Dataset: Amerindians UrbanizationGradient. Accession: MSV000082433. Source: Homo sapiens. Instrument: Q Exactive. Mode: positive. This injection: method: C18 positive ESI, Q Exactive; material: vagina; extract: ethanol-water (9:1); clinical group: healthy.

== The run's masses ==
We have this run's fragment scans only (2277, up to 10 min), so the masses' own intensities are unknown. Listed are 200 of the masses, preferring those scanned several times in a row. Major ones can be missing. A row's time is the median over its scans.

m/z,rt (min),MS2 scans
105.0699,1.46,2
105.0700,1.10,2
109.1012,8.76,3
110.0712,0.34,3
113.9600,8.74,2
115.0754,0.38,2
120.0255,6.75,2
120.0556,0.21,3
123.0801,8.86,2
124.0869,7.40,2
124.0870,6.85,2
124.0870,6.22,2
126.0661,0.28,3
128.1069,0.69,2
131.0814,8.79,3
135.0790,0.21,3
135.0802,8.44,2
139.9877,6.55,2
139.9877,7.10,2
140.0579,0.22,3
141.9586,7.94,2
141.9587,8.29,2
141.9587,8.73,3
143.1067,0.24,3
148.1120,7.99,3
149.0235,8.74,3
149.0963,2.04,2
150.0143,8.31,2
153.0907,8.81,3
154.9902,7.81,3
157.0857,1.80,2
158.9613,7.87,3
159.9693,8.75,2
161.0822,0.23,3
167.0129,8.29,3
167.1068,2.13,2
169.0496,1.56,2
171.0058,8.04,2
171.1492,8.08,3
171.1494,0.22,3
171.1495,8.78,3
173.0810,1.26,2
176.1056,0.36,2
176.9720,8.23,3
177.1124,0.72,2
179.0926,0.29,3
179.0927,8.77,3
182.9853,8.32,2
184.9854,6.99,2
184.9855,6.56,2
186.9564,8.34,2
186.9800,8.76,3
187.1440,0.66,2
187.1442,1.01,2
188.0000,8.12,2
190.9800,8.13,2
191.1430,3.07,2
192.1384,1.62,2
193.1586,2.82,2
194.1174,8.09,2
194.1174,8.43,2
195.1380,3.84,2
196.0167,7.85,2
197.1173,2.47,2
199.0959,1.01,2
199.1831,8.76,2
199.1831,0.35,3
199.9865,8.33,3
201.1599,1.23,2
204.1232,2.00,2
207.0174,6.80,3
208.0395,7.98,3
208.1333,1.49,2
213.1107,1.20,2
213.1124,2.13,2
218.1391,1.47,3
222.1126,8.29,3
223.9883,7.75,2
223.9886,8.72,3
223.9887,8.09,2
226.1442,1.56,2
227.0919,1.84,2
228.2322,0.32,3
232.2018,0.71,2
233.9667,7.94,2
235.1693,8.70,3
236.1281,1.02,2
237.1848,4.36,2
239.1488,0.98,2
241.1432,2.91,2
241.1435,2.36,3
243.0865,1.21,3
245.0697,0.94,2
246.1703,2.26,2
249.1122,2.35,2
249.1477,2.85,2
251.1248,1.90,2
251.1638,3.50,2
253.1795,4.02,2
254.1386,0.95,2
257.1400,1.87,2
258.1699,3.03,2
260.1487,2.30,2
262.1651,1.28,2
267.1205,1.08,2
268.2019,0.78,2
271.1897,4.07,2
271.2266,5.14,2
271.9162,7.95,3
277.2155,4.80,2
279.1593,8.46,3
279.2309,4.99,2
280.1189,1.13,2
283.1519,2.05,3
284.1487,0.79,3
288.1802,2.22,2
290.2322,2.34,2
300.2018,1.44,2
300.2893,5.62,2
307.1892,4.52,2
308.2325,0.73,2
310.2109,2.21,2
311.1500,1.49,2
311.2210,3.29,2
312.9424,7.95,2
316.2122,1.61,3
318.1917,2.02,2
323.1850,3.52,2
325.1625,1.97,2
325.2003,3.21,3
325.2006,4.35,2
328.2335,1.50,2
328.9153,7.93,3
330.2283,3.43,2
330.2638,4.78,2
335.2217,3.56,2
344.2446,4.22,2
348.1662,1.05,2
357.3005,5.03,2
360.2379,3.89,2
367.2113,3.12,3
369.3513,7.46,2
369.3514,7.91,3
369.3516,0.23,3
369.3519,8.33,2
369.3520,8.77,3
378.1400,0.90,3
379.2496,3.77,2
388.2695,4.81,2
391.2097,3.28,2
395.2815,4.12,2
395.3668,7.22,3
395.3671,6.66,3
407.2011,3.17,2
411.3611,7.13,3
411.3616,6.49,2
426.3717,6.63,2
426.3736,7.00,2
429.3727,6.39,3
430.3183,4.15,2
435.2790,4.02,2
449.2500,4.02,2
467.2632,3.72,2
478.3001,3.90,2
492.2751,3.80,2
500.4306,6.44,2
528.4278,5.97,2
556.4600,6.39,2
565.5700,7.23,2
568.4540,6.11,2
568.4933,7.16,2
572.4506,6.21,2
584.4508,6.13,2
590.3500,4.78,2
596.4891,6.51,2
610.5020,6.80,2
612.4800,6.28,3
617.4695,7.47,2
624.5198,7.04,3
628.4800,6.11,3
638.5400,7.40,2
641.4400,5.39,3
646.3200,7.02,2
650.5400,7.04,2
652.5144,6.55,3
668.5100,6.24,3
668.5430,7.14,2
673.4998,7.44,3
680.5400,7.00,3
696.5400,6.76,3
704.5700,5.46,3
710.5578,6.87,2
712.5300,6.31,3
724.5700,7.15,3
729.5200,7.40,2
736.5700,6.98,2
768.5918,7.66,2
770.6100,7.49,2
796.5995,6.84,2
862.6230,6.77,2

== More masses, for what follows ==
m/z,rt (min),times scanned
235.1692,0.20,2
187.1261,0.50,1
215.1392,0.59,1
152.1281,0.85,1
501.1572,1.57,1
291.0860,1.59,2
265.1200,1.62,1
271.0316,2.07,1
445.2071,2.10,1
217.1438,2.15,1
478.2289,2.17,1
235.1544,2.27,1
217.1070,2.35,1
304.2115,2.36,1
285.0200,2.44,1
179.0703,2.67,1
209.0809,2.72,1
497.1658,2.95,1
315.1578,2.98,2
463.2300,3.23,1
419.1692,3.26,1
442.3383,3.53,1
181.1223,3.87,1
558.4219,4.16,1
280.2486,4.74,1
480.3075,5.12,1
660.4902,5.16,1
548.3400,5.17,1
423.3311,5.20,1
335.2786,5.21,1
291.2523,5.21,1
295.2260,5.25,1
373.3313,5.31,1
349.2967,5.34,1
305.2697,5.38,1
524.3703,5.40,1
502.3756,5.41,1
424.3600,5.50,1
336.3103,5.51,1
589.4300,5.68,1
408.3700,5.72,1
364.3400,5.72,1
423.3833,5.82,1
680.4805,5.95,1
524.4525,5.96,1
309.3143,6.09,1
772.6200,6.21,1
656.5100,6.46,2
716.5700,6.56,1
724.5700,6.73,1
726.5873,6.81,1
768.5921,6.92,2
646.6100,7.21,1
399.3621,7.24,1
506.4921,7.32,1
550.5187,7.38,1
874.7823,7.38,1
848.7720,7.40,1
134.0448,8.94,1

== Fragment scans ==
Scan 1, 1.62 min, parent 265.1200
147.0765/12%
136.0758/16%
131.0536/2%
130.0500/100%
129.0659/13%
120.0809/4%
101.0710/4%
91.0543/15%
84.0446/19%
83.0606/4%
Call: Phenylacetylglutamine, C13H16N2O4, [M+H]+, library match (level 2). SMILES OC(=O)C(CCC(N)=O)NC(=O)Cc1ccccc1

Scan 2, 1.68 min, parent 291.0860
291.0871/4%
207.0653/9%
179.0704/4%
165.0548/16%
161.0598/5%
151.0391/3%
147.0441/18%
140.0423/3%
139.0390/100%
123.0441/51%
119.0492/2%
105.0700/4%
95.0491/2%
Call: Neutral formula C15H14O6 ([M+H]+); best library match epicatechin, SMILES Oc1cc(O)c2c(c1)OC(c1ccc(O)c(O)c1)C(O)C2. The spectrum does not separate it from 3`,4,4`,5,7-Pentahydroxyflavan (Oc1cc(O)c2c(c1)OC(c1ccc(O)c(O)c1)CC2O).

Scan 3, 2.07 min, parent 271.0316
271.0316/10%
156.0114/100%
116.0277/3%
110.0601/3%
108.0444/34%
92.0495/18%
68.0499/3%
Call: C9H10N4O2S2, seen as [M+H]+. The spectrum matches sulfamethizole, Nc1ccc(S(=O)(=O)Nc2nnc(C)s2)cc1 (MSI level 2). Belongs to Benzenoids / Benzene and substituted derivatives.

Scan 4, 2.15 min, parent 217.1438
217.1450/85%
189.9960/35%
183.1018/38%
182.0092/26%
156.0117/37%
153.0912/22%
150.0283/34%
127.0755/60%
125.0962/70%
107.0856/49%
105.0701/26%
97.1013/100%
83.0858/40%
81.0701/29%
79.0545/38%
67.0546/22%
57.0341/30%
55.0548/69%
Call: A weak lead: MG 8:1, C11H20O4, [M+H]+. (p = 0.53)

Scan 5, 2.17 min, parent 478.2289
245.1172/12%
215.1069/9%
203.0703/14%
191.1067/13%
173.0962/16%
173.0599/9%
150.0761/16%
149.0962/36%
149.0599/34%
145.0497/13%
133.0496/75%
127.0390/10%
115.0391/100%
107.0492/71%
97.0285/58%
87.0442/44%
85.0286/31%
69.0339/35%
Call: Level 2: C21H32O11 | [M+NH4]+ | CC(CCc1ccc(O)cc1)OC1OC(COC2OCC(O)(CO)C2O)C(O)C(O)C1O Stereochemistry is not determined.

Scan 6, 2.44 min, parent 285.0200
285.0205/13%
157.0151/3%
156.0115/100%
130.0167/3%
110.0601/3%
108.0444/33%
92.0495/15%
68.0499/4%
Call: Sulfachloropyridazine, C10H9ClN4O2S, [M+H]+, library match (level 2). SMILES Nc1ccc(S(=O)(=O)Nc2ccc(Cl)nn2)cc1 The isomer Sulfaclozine (Nc1ccc(S(=O)(=O)Nc2cncc(Cl)n2)cc1) fits about as well. Belongs to Benzenoids / Benzene and substituted derivatives.

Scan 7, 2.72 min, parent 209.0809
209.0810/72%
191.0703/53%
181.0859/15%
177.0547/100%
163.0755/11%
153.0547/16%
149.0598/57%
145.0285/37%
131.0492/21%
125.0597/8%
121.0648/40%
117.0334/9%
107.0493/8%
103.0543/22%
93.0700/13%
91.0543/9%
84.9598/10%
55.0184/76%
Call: [M+H]+ of C11H12O4. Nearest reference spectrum Sinapaldehyde, COc1cc(C=CC=O)cc(OC)c1O; the fit is partial, so an isomer is as likely. Compound class: Benzenoids / Phenols.

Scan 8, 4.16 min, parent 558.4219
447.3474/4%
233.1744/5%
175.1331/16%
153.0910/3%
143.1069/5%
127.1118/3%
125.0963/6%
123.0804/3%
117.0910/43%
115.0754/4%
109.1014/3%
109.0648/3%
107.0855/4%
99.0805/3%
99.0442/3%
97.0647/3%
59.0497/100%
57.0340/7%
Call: [M+NH4]+ of C27H56O10: PPG (9), CC(O)COC(C)COC(C)COC(C)COC(C)COC(C)COC(C)COC(C)COC(C)CO. (p = 0.91). Likely class: Organooxygen compounds.
Ranked candidates for C27H56O10 [M+NH4]+: PPG (9), CC(O)COC(C)COC(C)COC(C)COC(C)COC(C)COC(C)COC(C)COC(C)CO, p=0.91; none of these, p=0.09

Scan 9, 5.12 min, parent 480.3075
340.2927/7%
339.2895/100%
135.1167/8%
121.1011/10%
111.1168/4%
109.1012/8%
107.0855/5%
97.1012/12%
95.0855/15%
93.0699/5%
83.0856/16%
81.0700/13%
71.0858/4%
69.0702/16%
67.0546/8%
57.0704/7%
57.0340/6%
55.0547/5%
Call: Fragments are those of a lysophosphatidylethanolamine. Mass fits LPE 18:1, C23H46NO7P, as [M+H]+.

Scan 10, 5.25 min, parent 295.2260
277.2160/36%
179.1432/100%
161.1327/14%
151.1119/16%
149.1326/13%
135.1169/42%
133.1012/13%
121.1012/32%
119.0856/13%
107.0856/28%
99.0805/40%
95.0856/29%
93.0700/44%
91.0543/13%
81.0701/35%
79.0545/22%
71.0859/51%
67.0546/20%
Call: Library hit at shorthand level: FA 18:3;O | C18H30O3 | [M+H]+.

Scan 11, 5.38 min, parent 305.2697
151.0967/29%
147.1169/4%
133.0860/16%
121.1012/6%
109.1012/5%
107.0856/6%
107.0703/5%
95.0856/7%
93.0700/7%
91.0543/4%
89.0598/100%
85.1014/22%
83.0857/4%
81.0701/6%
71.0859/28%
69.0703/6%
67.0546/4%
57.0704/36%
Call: Tentatively 2-[2-(2-undecoxyethoxy)ethoxy]ethanol, CCCCCCCCCCCOCCOCCOCCO or a related isomer (C17H36O4, [M+H]+). (p = 0.62) Likely class: Organooxygen compounds.

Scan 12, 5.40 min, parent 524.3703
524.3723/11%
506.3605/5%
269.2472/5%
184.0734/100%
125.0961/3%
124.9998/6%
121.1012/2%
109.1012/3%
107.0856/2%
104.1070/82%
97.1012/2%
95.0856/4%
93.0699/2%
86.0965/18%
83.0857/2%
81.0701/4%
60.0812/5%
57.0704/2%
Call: Lipid: LPC 18:0 (C26H54NO7P, [M+H]+).

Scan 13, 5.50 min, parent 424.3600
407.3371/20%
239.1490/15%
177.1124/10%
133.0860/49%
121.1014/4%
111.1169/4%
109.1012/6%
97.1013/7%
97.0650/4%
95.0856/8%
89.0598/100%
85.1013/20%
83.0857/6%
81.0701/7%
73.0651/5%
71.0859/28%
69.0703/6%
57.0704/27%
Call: Tentatively Laureth-5, CCCCCCCCCCCCOCCOCCOCCOCCOCCO or a related isomer (C22H46O6, [M+NH4]+). (p = 0.68)

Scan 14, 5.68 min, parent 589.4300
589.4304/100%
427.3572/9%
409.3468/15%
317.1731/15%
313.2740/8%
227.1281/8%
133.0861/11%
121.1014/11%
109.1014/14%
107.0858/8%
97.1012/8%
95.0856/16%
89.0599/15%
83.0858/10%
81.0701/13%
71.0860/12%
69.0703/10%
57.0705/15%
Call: Tentatively CCCCCCCCCCCCCCOCCOCCOCCOCCOCCOCCOCCOCCO or a related isomer (C30H62O9, [M+Na]+). (p = 0.64) Likely class: Organooxygen compounds. This ion alone may not settle the call.

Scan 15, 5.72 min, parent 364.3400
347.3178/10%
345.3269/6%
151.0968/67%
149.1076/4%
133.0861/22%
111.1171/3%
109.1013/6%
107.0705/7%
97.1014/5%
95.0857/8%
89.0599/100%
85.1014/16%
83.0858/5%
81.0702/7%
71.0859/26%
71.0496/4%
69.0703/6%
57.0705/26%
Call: Tentatively 2-[2-(2-tetradecoxyethoxy)ethoxy]ethanol, CCCCCCCCCCCCCCOCCOCCOCCO or a related isomer (C20H42O4, [M+NH4]+). (p = 0.63)

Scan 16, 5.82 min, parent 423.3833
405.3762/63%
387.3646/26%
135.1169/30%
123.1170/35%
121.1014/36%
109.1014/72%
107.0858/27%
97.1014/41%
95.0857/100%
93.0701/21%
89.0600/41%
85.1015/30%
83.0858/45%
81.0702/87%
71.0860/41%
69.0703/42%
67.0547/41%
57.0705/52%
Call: A weak lead: FA 27:2;O, C27H50O3, [M+H]+. (p = 0.57)

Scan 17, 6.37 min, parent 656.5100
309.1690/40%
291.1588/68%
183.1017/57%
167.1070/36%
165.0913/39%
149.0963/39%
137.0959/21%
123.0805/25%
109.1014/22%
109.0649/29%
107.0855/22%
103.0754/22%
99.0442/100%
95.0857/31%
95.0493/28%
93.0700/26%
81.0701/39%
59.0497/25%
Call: Tentatively Squamostatin-A, CCCCCCC(O)CCCC(O)C1CCC(C(O)CCC(O)C2CCC(CCCCCCCCCC3=CC(C)OC3=O)O2)O1 or a related isomer (C37H66O8, [M+NH4]+). (p = 0.51) Likely class: Fatty Acyls.

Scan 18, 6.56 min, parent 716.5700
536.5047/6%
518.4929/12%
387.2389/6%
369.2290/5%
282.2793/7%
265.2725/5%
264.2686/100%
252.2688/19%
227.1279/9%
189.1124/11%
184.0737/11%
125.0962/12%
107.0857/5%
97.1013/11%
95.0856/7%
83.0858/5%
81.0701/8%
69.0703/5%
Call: A weak lead: HexCer 34:1;O3, C40H77NO9, [M+H]+. (p = 0.70)

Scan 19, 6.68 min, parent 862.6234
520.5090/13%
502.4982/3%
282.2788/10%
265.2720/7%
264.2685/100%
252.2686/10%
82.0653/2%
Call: C46H87NO13, seen as [M+H]+: Hex2Cer 18:1;O2/16:0.

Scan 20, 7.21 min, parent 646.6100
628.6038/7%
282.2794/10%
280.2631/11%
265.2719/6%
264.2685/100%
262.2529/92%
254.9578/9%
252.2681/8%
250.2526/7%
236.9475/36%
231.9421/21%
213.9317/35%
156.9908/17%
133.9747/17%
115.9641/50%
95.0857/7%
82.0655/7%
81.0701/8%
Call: ceramide; Cer 42:3;O2; C42H79NO3; [M+H]+. Sum composition; the individual chains are not resolved.

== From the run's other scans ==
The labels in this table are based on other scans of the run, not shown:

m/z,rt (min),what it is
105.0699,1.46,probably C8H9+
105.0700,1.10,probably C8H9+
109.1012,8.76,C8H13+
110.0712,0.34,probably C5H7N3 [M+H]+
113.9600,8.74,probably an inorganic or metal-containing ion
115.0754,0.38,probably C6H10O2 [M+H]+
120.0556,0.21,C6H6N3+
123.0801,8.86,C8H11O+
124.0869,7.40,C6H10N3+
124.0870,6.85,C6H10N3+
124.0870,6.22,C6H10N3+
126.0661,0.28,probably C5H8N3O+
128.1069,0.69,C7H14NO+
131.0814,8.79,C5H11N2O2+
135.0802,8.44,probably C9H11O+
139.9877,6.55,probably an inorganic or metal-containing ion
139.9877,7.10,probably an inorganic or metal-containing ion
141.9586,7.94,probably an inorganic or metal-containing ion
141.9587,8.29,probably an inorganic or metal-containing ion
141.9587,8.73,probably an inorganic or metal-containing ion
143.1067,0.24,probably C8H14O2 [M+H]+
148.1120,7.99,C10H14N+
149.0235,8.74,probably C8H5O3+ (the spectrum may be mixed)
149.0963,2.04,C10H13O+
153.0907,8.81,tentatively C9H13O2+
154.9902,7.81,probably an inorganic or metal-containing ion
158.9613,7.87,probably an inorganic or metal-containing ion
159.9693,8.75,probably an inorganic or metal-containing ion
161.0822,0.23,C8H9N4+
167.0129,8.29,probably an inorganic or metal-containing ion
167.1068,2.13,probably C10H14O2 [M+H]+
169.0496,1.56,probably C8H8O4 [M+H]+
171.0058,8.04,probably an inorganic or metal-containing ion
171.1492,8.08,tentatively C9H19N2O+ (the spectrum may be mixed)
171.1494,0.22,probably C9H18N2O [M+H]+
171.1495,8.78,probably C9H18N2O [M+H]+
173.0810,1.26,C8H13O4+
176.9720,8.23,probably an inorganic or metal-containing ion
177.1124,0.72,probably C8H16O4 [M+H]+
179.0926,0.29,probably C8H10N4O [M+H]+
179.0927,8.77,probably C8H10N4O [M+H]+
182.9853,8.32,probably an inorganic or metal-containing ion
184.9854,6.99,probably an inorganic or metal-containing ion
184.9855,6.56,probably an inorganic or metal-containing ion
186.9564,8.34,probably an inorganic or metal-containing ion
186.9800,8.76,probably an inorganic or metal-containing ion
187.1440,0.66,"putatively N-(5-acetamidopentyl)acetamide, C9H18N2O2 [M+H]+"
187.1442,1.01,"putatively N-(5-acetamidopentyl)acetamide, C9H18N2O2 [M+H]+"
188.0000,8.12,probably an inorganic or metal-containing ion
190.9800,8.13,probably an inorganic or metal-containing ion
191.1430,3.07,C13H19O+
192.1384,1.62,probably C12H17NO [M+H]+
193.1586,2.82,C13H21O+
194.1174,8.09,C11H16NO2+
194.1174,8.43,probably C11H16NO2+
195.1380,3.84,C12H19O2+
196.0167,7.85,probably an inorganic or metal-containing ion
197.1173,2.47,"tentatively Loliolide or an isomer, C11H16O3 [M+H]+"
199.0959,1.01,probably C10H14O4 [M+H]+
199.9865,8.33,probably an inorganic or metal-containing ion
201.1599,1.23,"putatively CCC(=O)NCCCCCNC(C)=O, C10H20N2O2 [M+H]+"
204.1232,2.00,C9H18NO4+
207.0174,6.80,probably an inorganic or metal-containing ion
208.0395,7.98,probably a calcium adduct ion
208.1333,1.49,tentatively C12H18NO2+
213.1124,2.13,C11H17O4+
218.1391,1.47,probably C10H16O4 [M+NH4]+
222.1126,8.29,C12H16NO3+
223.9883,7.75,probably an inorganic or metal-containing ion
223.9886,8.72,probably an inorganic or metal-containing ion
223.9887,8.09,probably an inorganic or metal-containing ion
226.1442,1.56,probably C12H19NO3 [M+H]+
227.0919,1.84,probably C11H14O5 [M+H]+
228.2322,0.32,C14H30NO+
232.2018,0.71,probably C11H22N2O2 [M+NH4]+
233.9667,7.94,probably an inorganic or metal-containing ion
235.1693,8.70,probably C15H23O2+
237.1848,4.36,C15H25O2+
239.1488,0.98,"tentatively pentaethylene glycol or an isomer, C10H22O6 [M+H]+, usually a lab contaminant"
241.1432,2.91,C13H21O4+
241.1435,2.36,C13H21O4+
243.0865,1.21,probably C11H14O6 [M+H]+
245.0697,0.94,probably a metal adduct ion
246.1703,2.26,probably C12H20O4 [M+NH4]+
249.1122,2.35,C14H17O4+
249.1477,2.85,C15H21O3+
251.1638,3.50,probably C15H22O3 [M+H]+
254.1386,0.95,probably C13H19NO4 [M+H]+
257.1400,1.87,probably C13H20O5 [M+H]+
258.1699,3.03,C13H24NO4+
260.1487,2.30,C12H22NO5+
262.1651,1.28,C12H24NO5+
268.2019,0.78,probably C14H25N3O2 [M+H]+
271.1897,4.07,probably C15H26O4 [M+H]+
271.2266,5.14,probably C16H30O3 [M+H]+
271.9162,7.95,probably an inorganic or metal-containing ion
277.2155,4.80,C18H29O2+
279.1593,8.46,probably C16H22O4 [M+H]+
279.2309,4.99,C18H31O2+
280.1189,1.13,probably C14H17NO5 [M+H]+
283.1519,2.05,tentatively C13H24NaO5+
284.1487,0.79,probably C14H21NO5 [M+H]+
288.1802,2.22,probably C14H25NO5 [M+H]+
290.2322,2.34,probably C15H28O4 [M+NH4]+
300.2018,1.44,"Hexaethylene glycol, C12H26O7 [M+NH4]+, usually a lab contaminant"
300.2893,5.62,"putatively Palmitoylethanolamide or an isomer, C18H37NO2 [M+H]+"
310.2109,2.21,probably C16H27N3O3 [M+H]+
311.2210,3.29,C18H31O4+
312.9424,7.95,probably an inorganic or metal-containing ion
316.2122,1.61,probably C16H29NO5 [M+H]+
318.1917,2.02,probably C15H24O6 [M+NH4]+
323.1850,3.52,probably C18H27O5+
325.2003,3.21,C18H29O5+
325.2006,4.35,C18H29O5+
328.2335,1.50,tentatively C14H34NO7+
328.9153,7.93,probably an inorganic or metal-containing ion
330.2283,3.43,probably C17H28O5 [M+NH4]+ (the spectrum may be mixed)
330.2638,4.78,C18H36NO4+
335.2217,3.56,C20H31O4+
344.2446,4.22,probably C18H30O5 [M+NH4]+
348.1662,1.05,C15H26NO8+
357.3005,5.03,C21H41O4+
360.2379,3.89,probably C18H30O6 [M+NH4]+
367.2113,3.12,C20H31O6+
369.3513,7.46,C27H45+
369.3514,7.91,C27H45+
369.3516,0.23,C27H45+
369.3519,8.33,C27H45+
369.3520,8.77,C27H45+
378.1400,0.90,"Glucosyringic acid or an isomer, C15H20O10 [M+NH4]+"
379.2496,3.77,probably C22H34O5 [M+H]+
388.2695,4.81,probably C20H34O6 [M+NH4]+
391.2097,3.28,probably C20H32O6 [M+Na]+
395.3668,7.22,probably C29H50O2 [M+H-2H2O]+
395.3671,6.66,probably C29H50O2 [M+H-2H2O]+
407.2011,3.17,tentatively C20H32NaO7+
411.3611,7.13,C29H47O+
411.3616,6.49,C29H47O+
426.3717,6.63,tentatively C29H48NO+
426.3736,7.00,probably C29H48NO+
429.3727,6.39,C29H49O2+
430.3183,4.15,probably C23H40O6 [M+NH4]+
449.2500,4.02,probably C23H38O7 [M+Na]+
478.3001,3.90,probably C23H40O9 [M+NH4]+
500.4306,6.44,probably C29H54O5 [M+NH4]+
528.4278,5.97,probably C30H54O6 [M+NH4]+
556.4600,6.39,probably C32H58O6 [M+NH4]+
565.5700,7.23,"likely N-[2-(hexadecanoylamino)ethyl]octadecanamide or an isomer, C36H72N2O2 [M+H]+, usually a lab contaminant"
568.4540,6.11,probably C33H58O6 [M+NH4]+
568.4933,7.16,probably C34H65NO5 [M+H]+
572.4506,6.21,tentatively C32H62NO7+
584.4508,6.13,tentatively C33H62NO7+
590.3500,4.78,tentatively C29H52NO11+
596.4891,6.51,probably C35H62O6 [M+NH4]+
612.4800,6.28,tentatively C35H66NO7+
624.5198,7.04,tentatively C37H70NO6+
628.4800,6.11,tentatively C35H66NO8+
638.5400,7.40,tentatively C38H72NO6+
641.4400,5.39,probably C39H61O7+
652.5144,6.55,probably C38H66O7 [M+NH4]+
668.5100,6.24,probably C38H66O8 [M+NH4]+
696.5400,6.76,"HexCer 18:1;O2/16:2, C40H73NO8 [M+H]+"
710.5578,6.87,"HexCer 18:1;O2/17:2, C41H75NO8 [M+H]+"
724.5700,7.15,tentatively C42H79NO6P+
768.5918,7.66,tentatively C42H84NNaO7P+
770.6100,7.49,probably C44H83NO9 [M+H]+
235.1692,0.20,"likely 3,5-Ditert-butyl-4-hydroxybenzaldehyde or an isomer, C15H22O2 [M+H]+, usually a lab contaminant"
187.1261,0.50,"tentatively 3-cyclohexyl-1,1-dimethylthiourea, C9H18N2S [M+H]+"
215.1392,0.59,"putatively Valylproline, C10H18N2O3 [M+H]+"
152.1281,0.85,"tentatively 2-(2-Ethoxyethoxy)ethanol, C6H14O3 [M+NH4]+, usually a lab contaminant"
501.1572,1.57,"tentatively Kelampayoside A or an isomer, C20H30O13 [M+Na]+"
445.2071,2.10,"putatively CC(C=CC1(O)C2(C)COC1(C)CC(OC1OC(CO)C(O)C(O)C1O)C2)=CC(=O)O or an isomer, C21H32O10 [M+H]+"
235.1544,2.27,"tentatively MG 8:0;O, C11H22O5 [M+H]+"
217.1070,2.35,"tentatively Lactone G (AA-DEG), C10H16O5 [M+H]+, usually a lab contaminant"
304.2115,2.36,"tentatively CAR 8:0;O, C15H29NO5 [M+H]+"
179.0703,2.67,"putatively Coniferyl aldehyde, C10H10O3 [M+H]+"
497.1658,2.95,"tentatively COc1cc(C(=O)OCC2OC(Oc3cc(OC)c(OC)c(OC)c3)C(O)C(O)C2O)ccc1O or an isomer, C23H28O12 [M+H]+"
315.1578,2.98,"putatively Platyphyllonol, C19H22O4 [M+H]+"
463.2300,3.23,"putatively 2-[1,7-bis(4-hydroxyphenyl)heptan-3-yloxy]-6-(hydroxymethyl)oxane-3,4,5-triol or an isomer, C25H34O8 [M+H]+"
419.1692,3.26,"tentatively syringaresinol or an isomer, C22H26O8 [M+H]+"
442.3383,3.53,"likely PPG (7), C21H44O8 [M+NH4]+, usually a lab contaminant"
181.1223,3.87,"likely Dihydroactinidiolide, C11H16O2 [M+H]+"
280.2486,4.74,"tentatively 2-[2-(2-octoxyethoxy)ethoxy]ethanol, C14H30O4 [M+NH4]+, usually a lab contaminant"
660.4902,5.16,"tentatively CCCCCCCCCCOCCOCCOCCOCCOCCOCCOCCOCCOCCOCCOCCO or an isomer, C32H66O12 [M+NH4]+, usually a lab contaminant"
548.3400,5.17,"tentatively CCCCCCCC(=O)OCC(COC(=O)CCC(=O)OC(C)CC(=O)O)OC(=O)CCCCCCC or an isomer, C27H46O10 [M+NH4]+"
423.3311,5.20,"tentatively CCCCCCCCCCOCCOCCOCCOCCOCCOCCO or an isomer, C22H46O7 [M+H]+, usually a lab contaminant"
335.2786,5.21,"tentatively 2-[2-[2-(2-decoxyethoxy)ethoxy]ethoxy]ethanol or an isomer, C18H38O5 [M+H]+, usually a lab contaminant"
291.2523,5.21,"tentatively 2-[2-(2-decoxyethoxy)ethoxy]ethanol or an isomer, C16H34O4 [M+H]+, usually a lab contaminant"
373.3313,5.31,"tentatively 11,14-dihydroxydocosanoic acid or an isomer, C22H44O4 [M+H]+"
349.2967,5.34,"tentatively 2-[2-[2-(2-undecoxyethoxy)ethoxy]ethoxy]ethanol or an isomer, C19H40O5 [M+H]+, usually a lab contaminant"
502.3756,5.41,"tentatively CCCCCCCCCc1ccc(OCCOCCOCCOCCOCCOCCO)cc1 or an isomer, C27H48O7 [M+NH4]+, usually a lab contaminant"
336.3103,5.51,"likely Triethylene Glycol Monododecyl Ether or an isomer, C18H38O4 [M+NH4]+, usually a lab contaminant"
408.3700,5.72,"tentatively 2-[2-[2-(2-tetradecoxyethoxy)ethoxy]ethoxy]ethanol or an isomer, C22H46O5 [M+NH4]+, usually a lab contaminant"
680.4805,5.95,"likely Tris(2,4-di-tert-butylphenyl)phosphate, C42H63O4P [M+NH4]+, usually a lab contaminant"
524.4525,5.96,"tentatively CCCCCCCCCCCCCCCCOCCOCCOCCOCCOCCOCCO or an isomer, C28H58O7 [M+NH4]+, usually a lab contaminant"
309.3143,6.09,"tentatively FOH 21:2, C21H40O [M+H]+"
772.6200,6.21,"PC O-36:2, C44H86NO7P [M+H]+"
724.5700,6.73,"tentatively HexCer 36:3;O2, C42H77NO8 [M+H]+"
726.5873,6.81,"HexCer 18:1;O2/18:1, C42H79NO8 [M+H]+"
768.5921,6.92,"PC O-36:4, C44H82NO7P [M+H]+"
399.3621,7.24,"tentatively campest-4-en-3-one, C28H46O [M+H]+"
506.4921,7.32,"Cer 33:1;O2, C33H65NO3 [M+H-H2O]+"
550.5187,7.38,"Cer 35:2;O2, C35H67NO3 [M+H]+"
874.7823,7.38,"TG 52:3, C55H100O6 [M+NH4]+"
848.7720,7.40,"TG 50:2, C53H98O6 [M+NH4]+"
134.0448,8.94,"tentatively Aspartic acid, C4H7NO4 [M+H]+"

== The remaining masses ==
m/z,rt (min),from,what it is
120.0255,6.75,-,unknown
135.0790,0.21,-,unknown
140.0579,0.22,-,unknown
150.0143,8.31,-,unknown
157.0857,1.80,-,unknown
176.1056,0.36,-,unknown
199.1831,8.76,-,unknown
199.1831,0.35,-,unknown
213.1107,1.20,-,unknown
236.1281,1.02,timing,probably [M+H-H2O]+ of the molecule that gives 254.1386 (C13H19NO4)
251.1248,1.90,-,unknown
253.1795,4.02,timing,probably [M+H-H2O]+ of the molecule that gives 271.1897 (C15H26O4)
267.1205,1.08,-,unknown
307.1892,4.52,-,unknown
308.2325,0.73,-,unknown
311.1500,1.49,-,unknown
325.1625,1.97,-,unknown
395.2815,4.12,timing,probably [M+H-H2O]+ of the molecule that gives 430.3183 (C23H40O6)
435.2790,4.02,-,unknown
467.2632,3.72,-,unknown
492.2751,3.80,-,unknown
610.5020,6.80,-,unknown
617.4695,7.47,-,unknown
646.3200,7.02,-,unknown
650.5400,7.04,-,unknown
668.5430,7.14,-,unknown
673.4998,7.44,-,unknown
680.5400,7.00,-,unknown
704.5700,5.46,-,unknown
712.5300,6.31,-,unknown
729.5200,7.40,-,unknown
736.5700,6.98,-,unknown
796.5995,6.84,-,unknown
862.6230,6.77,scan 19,"putatively Hex2Cer 18:1;O2/16:0, C46H87NO13 [M+H]+"
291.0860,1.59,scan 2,"putatively epicatechin or an isomer, C15H14O6 [M+H]+"
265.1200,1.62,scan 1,"putatively Phenylacetylglutamine, C13H16N2O4 [M+H]+"
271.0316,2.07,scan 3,"putatively sulfamethizole, C9H10N4O2S2 [M+H]+, often an added standard"
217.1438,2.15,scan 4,"tentatively MG 8:1, C11H20O4 [M+H]+"
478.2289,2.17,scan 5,"putatively CC(CCc1ccc(O)cc1)OC1OC(COC2OCC(O)(CO)C2O)C(O)C(O)C1O or an isomer, C21H32O11 [M+NH4]+"
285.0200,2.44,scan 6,"putatively Sulfachloropyridazine or an isomer, C10H9ClN4O2S [M+H]+, often an added standard"
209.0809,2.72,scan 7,"tentatively Sinapaldehyde or an isomer, C11H12O4 [M+H]+"
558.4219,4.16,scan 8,"PPG (9), C27H56O10 [M+NH4]+, usually a lab contaminant"
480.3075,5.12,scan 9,"LPE 18:1, C23H46NO7P [M+H]+"
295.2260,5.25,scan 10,"putatively FA 18:3;O, C18H30O3 [M+H]+"
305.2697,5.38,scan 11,"tentatively 2-[2-(2-undecoxyethoxy)ethoxy]ethanol or an isomer, C17H36O4 [M+H]+, usually a lab contaminant"
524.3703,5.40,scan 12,"LPC 18:0, C26H54NO7P [M+H]+"
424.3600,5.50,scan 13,"tentatively Laureth-5 or an isomer, C22H46O6 [M+NH4]+, usually a lab contaminant"
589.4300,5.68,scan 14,"tentatively CCCCCCCCCCCCCCOCCOCCOCCOCCOCCOCCOCCOCCO or an isomer, C30H62O9 [M+Na]+, usually a lab contaminant"
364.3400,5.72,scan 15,"tentatively 2-[2-(2-tetradecoxyethoxy)ethoxy]ethanol or an isomer, C20H42O4 [M+NH4]+, usually a lab contaminant"
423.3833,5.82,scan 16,"tentatively FA 27:2;O, C27H50O3 [M+H]+"
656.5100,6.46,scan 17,"tentatively Squamostatin-A or an isomer, C37H66O8 [M+NH4]+"
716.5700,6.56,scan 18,"tentatively HexCer 34:1;O3, C40H77NO9 [M+H]+"
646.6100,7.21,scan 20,"Cer 42:3;O2, C42H79NO3 [M+H]+"

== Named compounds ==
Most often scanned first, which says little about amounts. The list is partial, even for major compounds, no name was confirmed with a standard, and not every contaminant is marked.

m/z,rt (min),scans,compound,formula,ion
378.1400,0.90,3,Glucosyringic acid or an isomer,C15H20O10,[M+NH4]+
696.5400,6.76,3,HexCer 18:1;O2/16:2,C40H73NO8,[M+H]+
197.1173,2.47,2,tentatively Loliolide or an isomer,C11H16O3,[M+H]+
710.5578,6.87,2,HexCer 18:1;O2/17:2,C41H75NO8,[M+H]+
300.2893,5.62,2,putatively Palmitoylethanolamide or an isomer,C18H37NO2,[M+H]+
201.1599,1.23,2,putatively CCC(=O)NCCCCCNC(C)=O,C10H20N2O2,[M+H]+
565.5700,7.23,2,"likely N-[2-(hexadecanoylamino)ethyl]octadecanamide or an isomer, usually a lab contaminant",C36H72N2O2,[M+H]+
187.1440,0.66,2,putatively N-(5-acetamidopentyl)acetamide,C9H18N2O2,[M+H]+
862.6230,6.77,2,putatively Hex2Cer 18:1;O2/16:0,C46H87NO13,[M+H]+
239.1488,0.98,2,"tentatively pentaethylene glycol or an isomer, usually a lab contaminant",C10H22O6,[M+H]+
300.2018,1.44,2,"Hexaethylene glycol, usually a lab contaminant",C12H26O7,[M+NH4]+
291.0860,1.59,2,putatively epicatechin or an isomer,C15H14O6,[M+H]+
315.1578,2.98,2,putatively Platyphyllonol,C19H22O4,[M+H]+
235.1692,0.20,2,"likely 3,5-Ditert-butyl-4-hydroxybenzaldehyde or an isomer, usually a lab contaminant",C15H22O2,[M+H]+
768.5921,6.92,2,PC O-36:4,C44H82NO7P,[M+H]+
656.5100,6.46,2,tentatively Squamostatin-A or an isomer,C37H66O8,[M+NH4]+
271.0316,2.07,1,"putatively sulfamethizole, often an added standard",C9H10N4O2S2,[M+H]+
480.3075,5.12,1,LPE 18:1,C23H46NO7P,[M+H]+
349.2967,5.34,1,"tentatively 2-[2-[2-(2-undecoxyethoxy)ethoxy]ethoxy]ethanol or an isomer, usually a lab contaminant",C19H40O5,[M+H]+
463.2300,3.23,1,"putatively 2-[1,7-bis(4-hydroxyphenyl)heptan-3-yloxy]-6-(hydroxymethyl)oxane-3,4,5-triol or an isomer",C25H34O8,[M+H]+
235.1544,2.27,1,tentatively MG 8:0;O,C11H22O5,[M+H]+
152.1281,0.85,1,"tentatively 2-(2-Ethoxyethoxy)ethanol, usually a lab contaminant",C6H14O3,[M+NH4]+
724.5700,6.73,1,tentatively HexCer 36:3;O2,C42H77NO8,[M+H]+
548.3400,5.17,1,tentatively CCCCCCCC(=O)OCC(COC(=O)CCC(=O)OC(C)CC(=O)O)OC(=O)CCCCCCC or an isomer,C27H46O10,[M+NH4]+
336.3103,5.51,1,"likely Triethylene Glycol Monododecyl Ether or an isomer, usually a lab contaminant",C18H38O4,[M+NH4]+
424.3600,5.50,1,"tentatively Laureth-5 or an isomer, usually a lab contaminant",C22H46O6,[M+NH4]+
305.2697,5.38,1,"tentatively 2-[2-(2-undecoxyethoxy)ethoxy]ethanol or an isomer, usually a lab contaminant",C17H36O4,[M+H]+
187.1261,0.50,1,"tentatively 3-cyclohexyl-1,1-dimethylthiourea",C9H18N2S,[M+H]+
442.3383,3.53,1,"likely PPG (7), usually a lab contaminant",C21H44O8,[M+NH4]+
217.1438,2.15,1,tentatively MG 8:1,C11H20O4,[M+H]+
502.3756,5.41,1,"tentatively CCCCCCCCCc1ccc(OCCOCCOCCOCCOCCOCCO)cc1 or an isomer, usually a lab contaminant",C27H48O7,[M+NH4]+
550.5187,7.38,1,Cer 35:2;O2,C35H67NO3,[M+H]+
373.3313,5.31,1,"tentatively 11,14-dihydroxydocosanoic acid or an isomer",C22H44O4,[M+H]+
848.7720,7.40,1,TG 50:2,C53H98O6,[M+NH4]+
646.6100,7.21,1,Cer 42:3;O2,C42H79NO3,[M+H]+
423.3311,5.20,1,"tentatively CCCCCCCCCCOCCOCCOCCOCCOCCOCCO or an isomer, usually a lab contaminant",C22H46O7,[M+H]+
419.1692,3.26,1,tentatively syringaresinol or an isomer,C22H26O8,[M+H]+
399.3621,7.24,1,tentatively campest-4-en-3-one,C28H46O,[M+H]+
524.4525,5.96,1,"tentatively CCCCCCCCCCCCCCCCOCCOCCOCCOCCOCCOCCO or an isomer, usually a lab contaminant",C28H58O7,[M+NH4]+
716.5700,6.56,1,tentatively HexCer 34:1;O3,C40H77NO9,[M+H]+
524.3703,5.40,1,LPC 18:0,C26H54NO7P,[M+H]+
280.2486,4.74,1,"tentatively 2-[2-(2-octoxyethoxy)ethoxy]ethanol, usually a lab contaminant",C14H30O4,[M+NH4]+
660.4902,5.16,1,"tentatively CCCCCCCCCCOCCOCCOCCOCCOCCOCCOCCOCCOCCOCCOCCO or an isomer, usually a lab contaminant",C32H66O12,[M+NH4]+
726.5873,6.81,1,HexCer 18:1;O2/18:1,C42H79NO8,[M+H]+
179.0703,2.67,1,putatively Coniferyl aldehyde,C10H10O3,[M+H]+
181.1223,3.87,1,likely Dihydroactinidiolide,C11H16O2,[M+H]+
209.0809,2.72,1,tentatively Sinapaldehyde or an isomer,C11H12O4,[M+H]+
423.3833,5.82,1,tentatively FA 27:2;O,C27H50O3,[M+H]+
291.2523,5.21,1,"tentatively 2-[2-(2-decoxyethoxy)ethoxy]ethanol or an isomer, usually a lab contaminant",C16H34O4,[M+H]+
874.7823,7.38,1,TG 52:3,C55H100O6,[M+NH4]+
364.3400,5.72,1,"tentatively 2-[2-(2-tetradecoxyethoxy)ethoxy]ethanol or an isomer, usually a lab contaminant",C20H42O4,[M+NH4]+
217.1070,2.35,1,"tentatively Lactone G (AA-DEG), usually a lab contaminant",C10H16O5,[M+H]+
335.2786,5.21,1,"tentatively 2-[2-[2-(2-decoxyethoxy)ethoxy]ethoxy]ethanol or an isomer, usually a lab contaminant",C18H38O5,[M+H]+
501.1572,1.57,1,tentatively Kelampayoside A or an isomer,C20H30O13,[M+Na]+
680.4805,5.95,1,"likely Tris(2,4-di-tert-butylphenyl)phosphate, usually a lab contaminant",C42H63O4P,[M+NH4]+
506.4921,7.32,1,Cer 33:1;O2,C33H65NO3,[M+H-H2O]+
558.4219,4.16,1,"PPG (9), usually a lab contaminant",C27H56O10,[M+NH4]+
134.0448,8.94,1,tentatively Aspartic acid,C4H7NO4,[M+H]+
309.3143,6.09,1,tentatively FOH 21:2,C21H40O,[M+H]+
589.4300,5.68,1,"tentatively CCCCCCCCCCCCCCOCCOCCOCCOCCOCCOCCOCCOCCO or an isomer, usually a lab contaminant",C30H62O9,[M+Na]+
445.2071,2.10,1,putatively CC(C=CC1(O)C2(C)COC1(C)CC(OC1OC(CO)C(O)C(O)C1O)C2)=CC(=O)O or an isomer,C21H32O10,[M+H]+
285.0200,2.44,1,"putatively Sulfachloropyridazine or an isomer, often an added standard",C10H9ClN4O2S,[M+H]+
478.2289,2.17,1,putatively CC(CCc1ccc(O)cc1)OC1OC(COC2OCC(O)(CO)C2O)C(O)C(O)C1O or an isomer,C21H32O11,[M+NH4]+
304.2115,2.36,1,tentatively CAR 8:0;O,C15H29NO5,[M+H]+
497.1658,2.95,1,tentatively COc1cc(C(=O)OCC2OC(Oc3cc(OC)c(OC)c(OC)c3)C(O)C(O)C2O)ccc1O or an isomer,C23H28O12,[M+H]+
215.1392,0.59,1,putatively Valylproline,C10H18N2O3,[M+H]+
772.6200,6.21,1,PC O-36:2,C44H86NO7P,[M+H]+
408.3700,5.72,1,"tentatively 2-[2-[2-(2-tetradecoxyethoxy)ethoxy]ethoxy]ethanol or an isomer, usually a lab contaminant",C22H46O5,[M+NH4]+
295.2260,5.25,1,putatively FA 18:3;O,C18H30O3,[M+H]+
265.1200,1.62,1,putatively Phenylacetylglutamine,C13H16N2O4,[M+H]+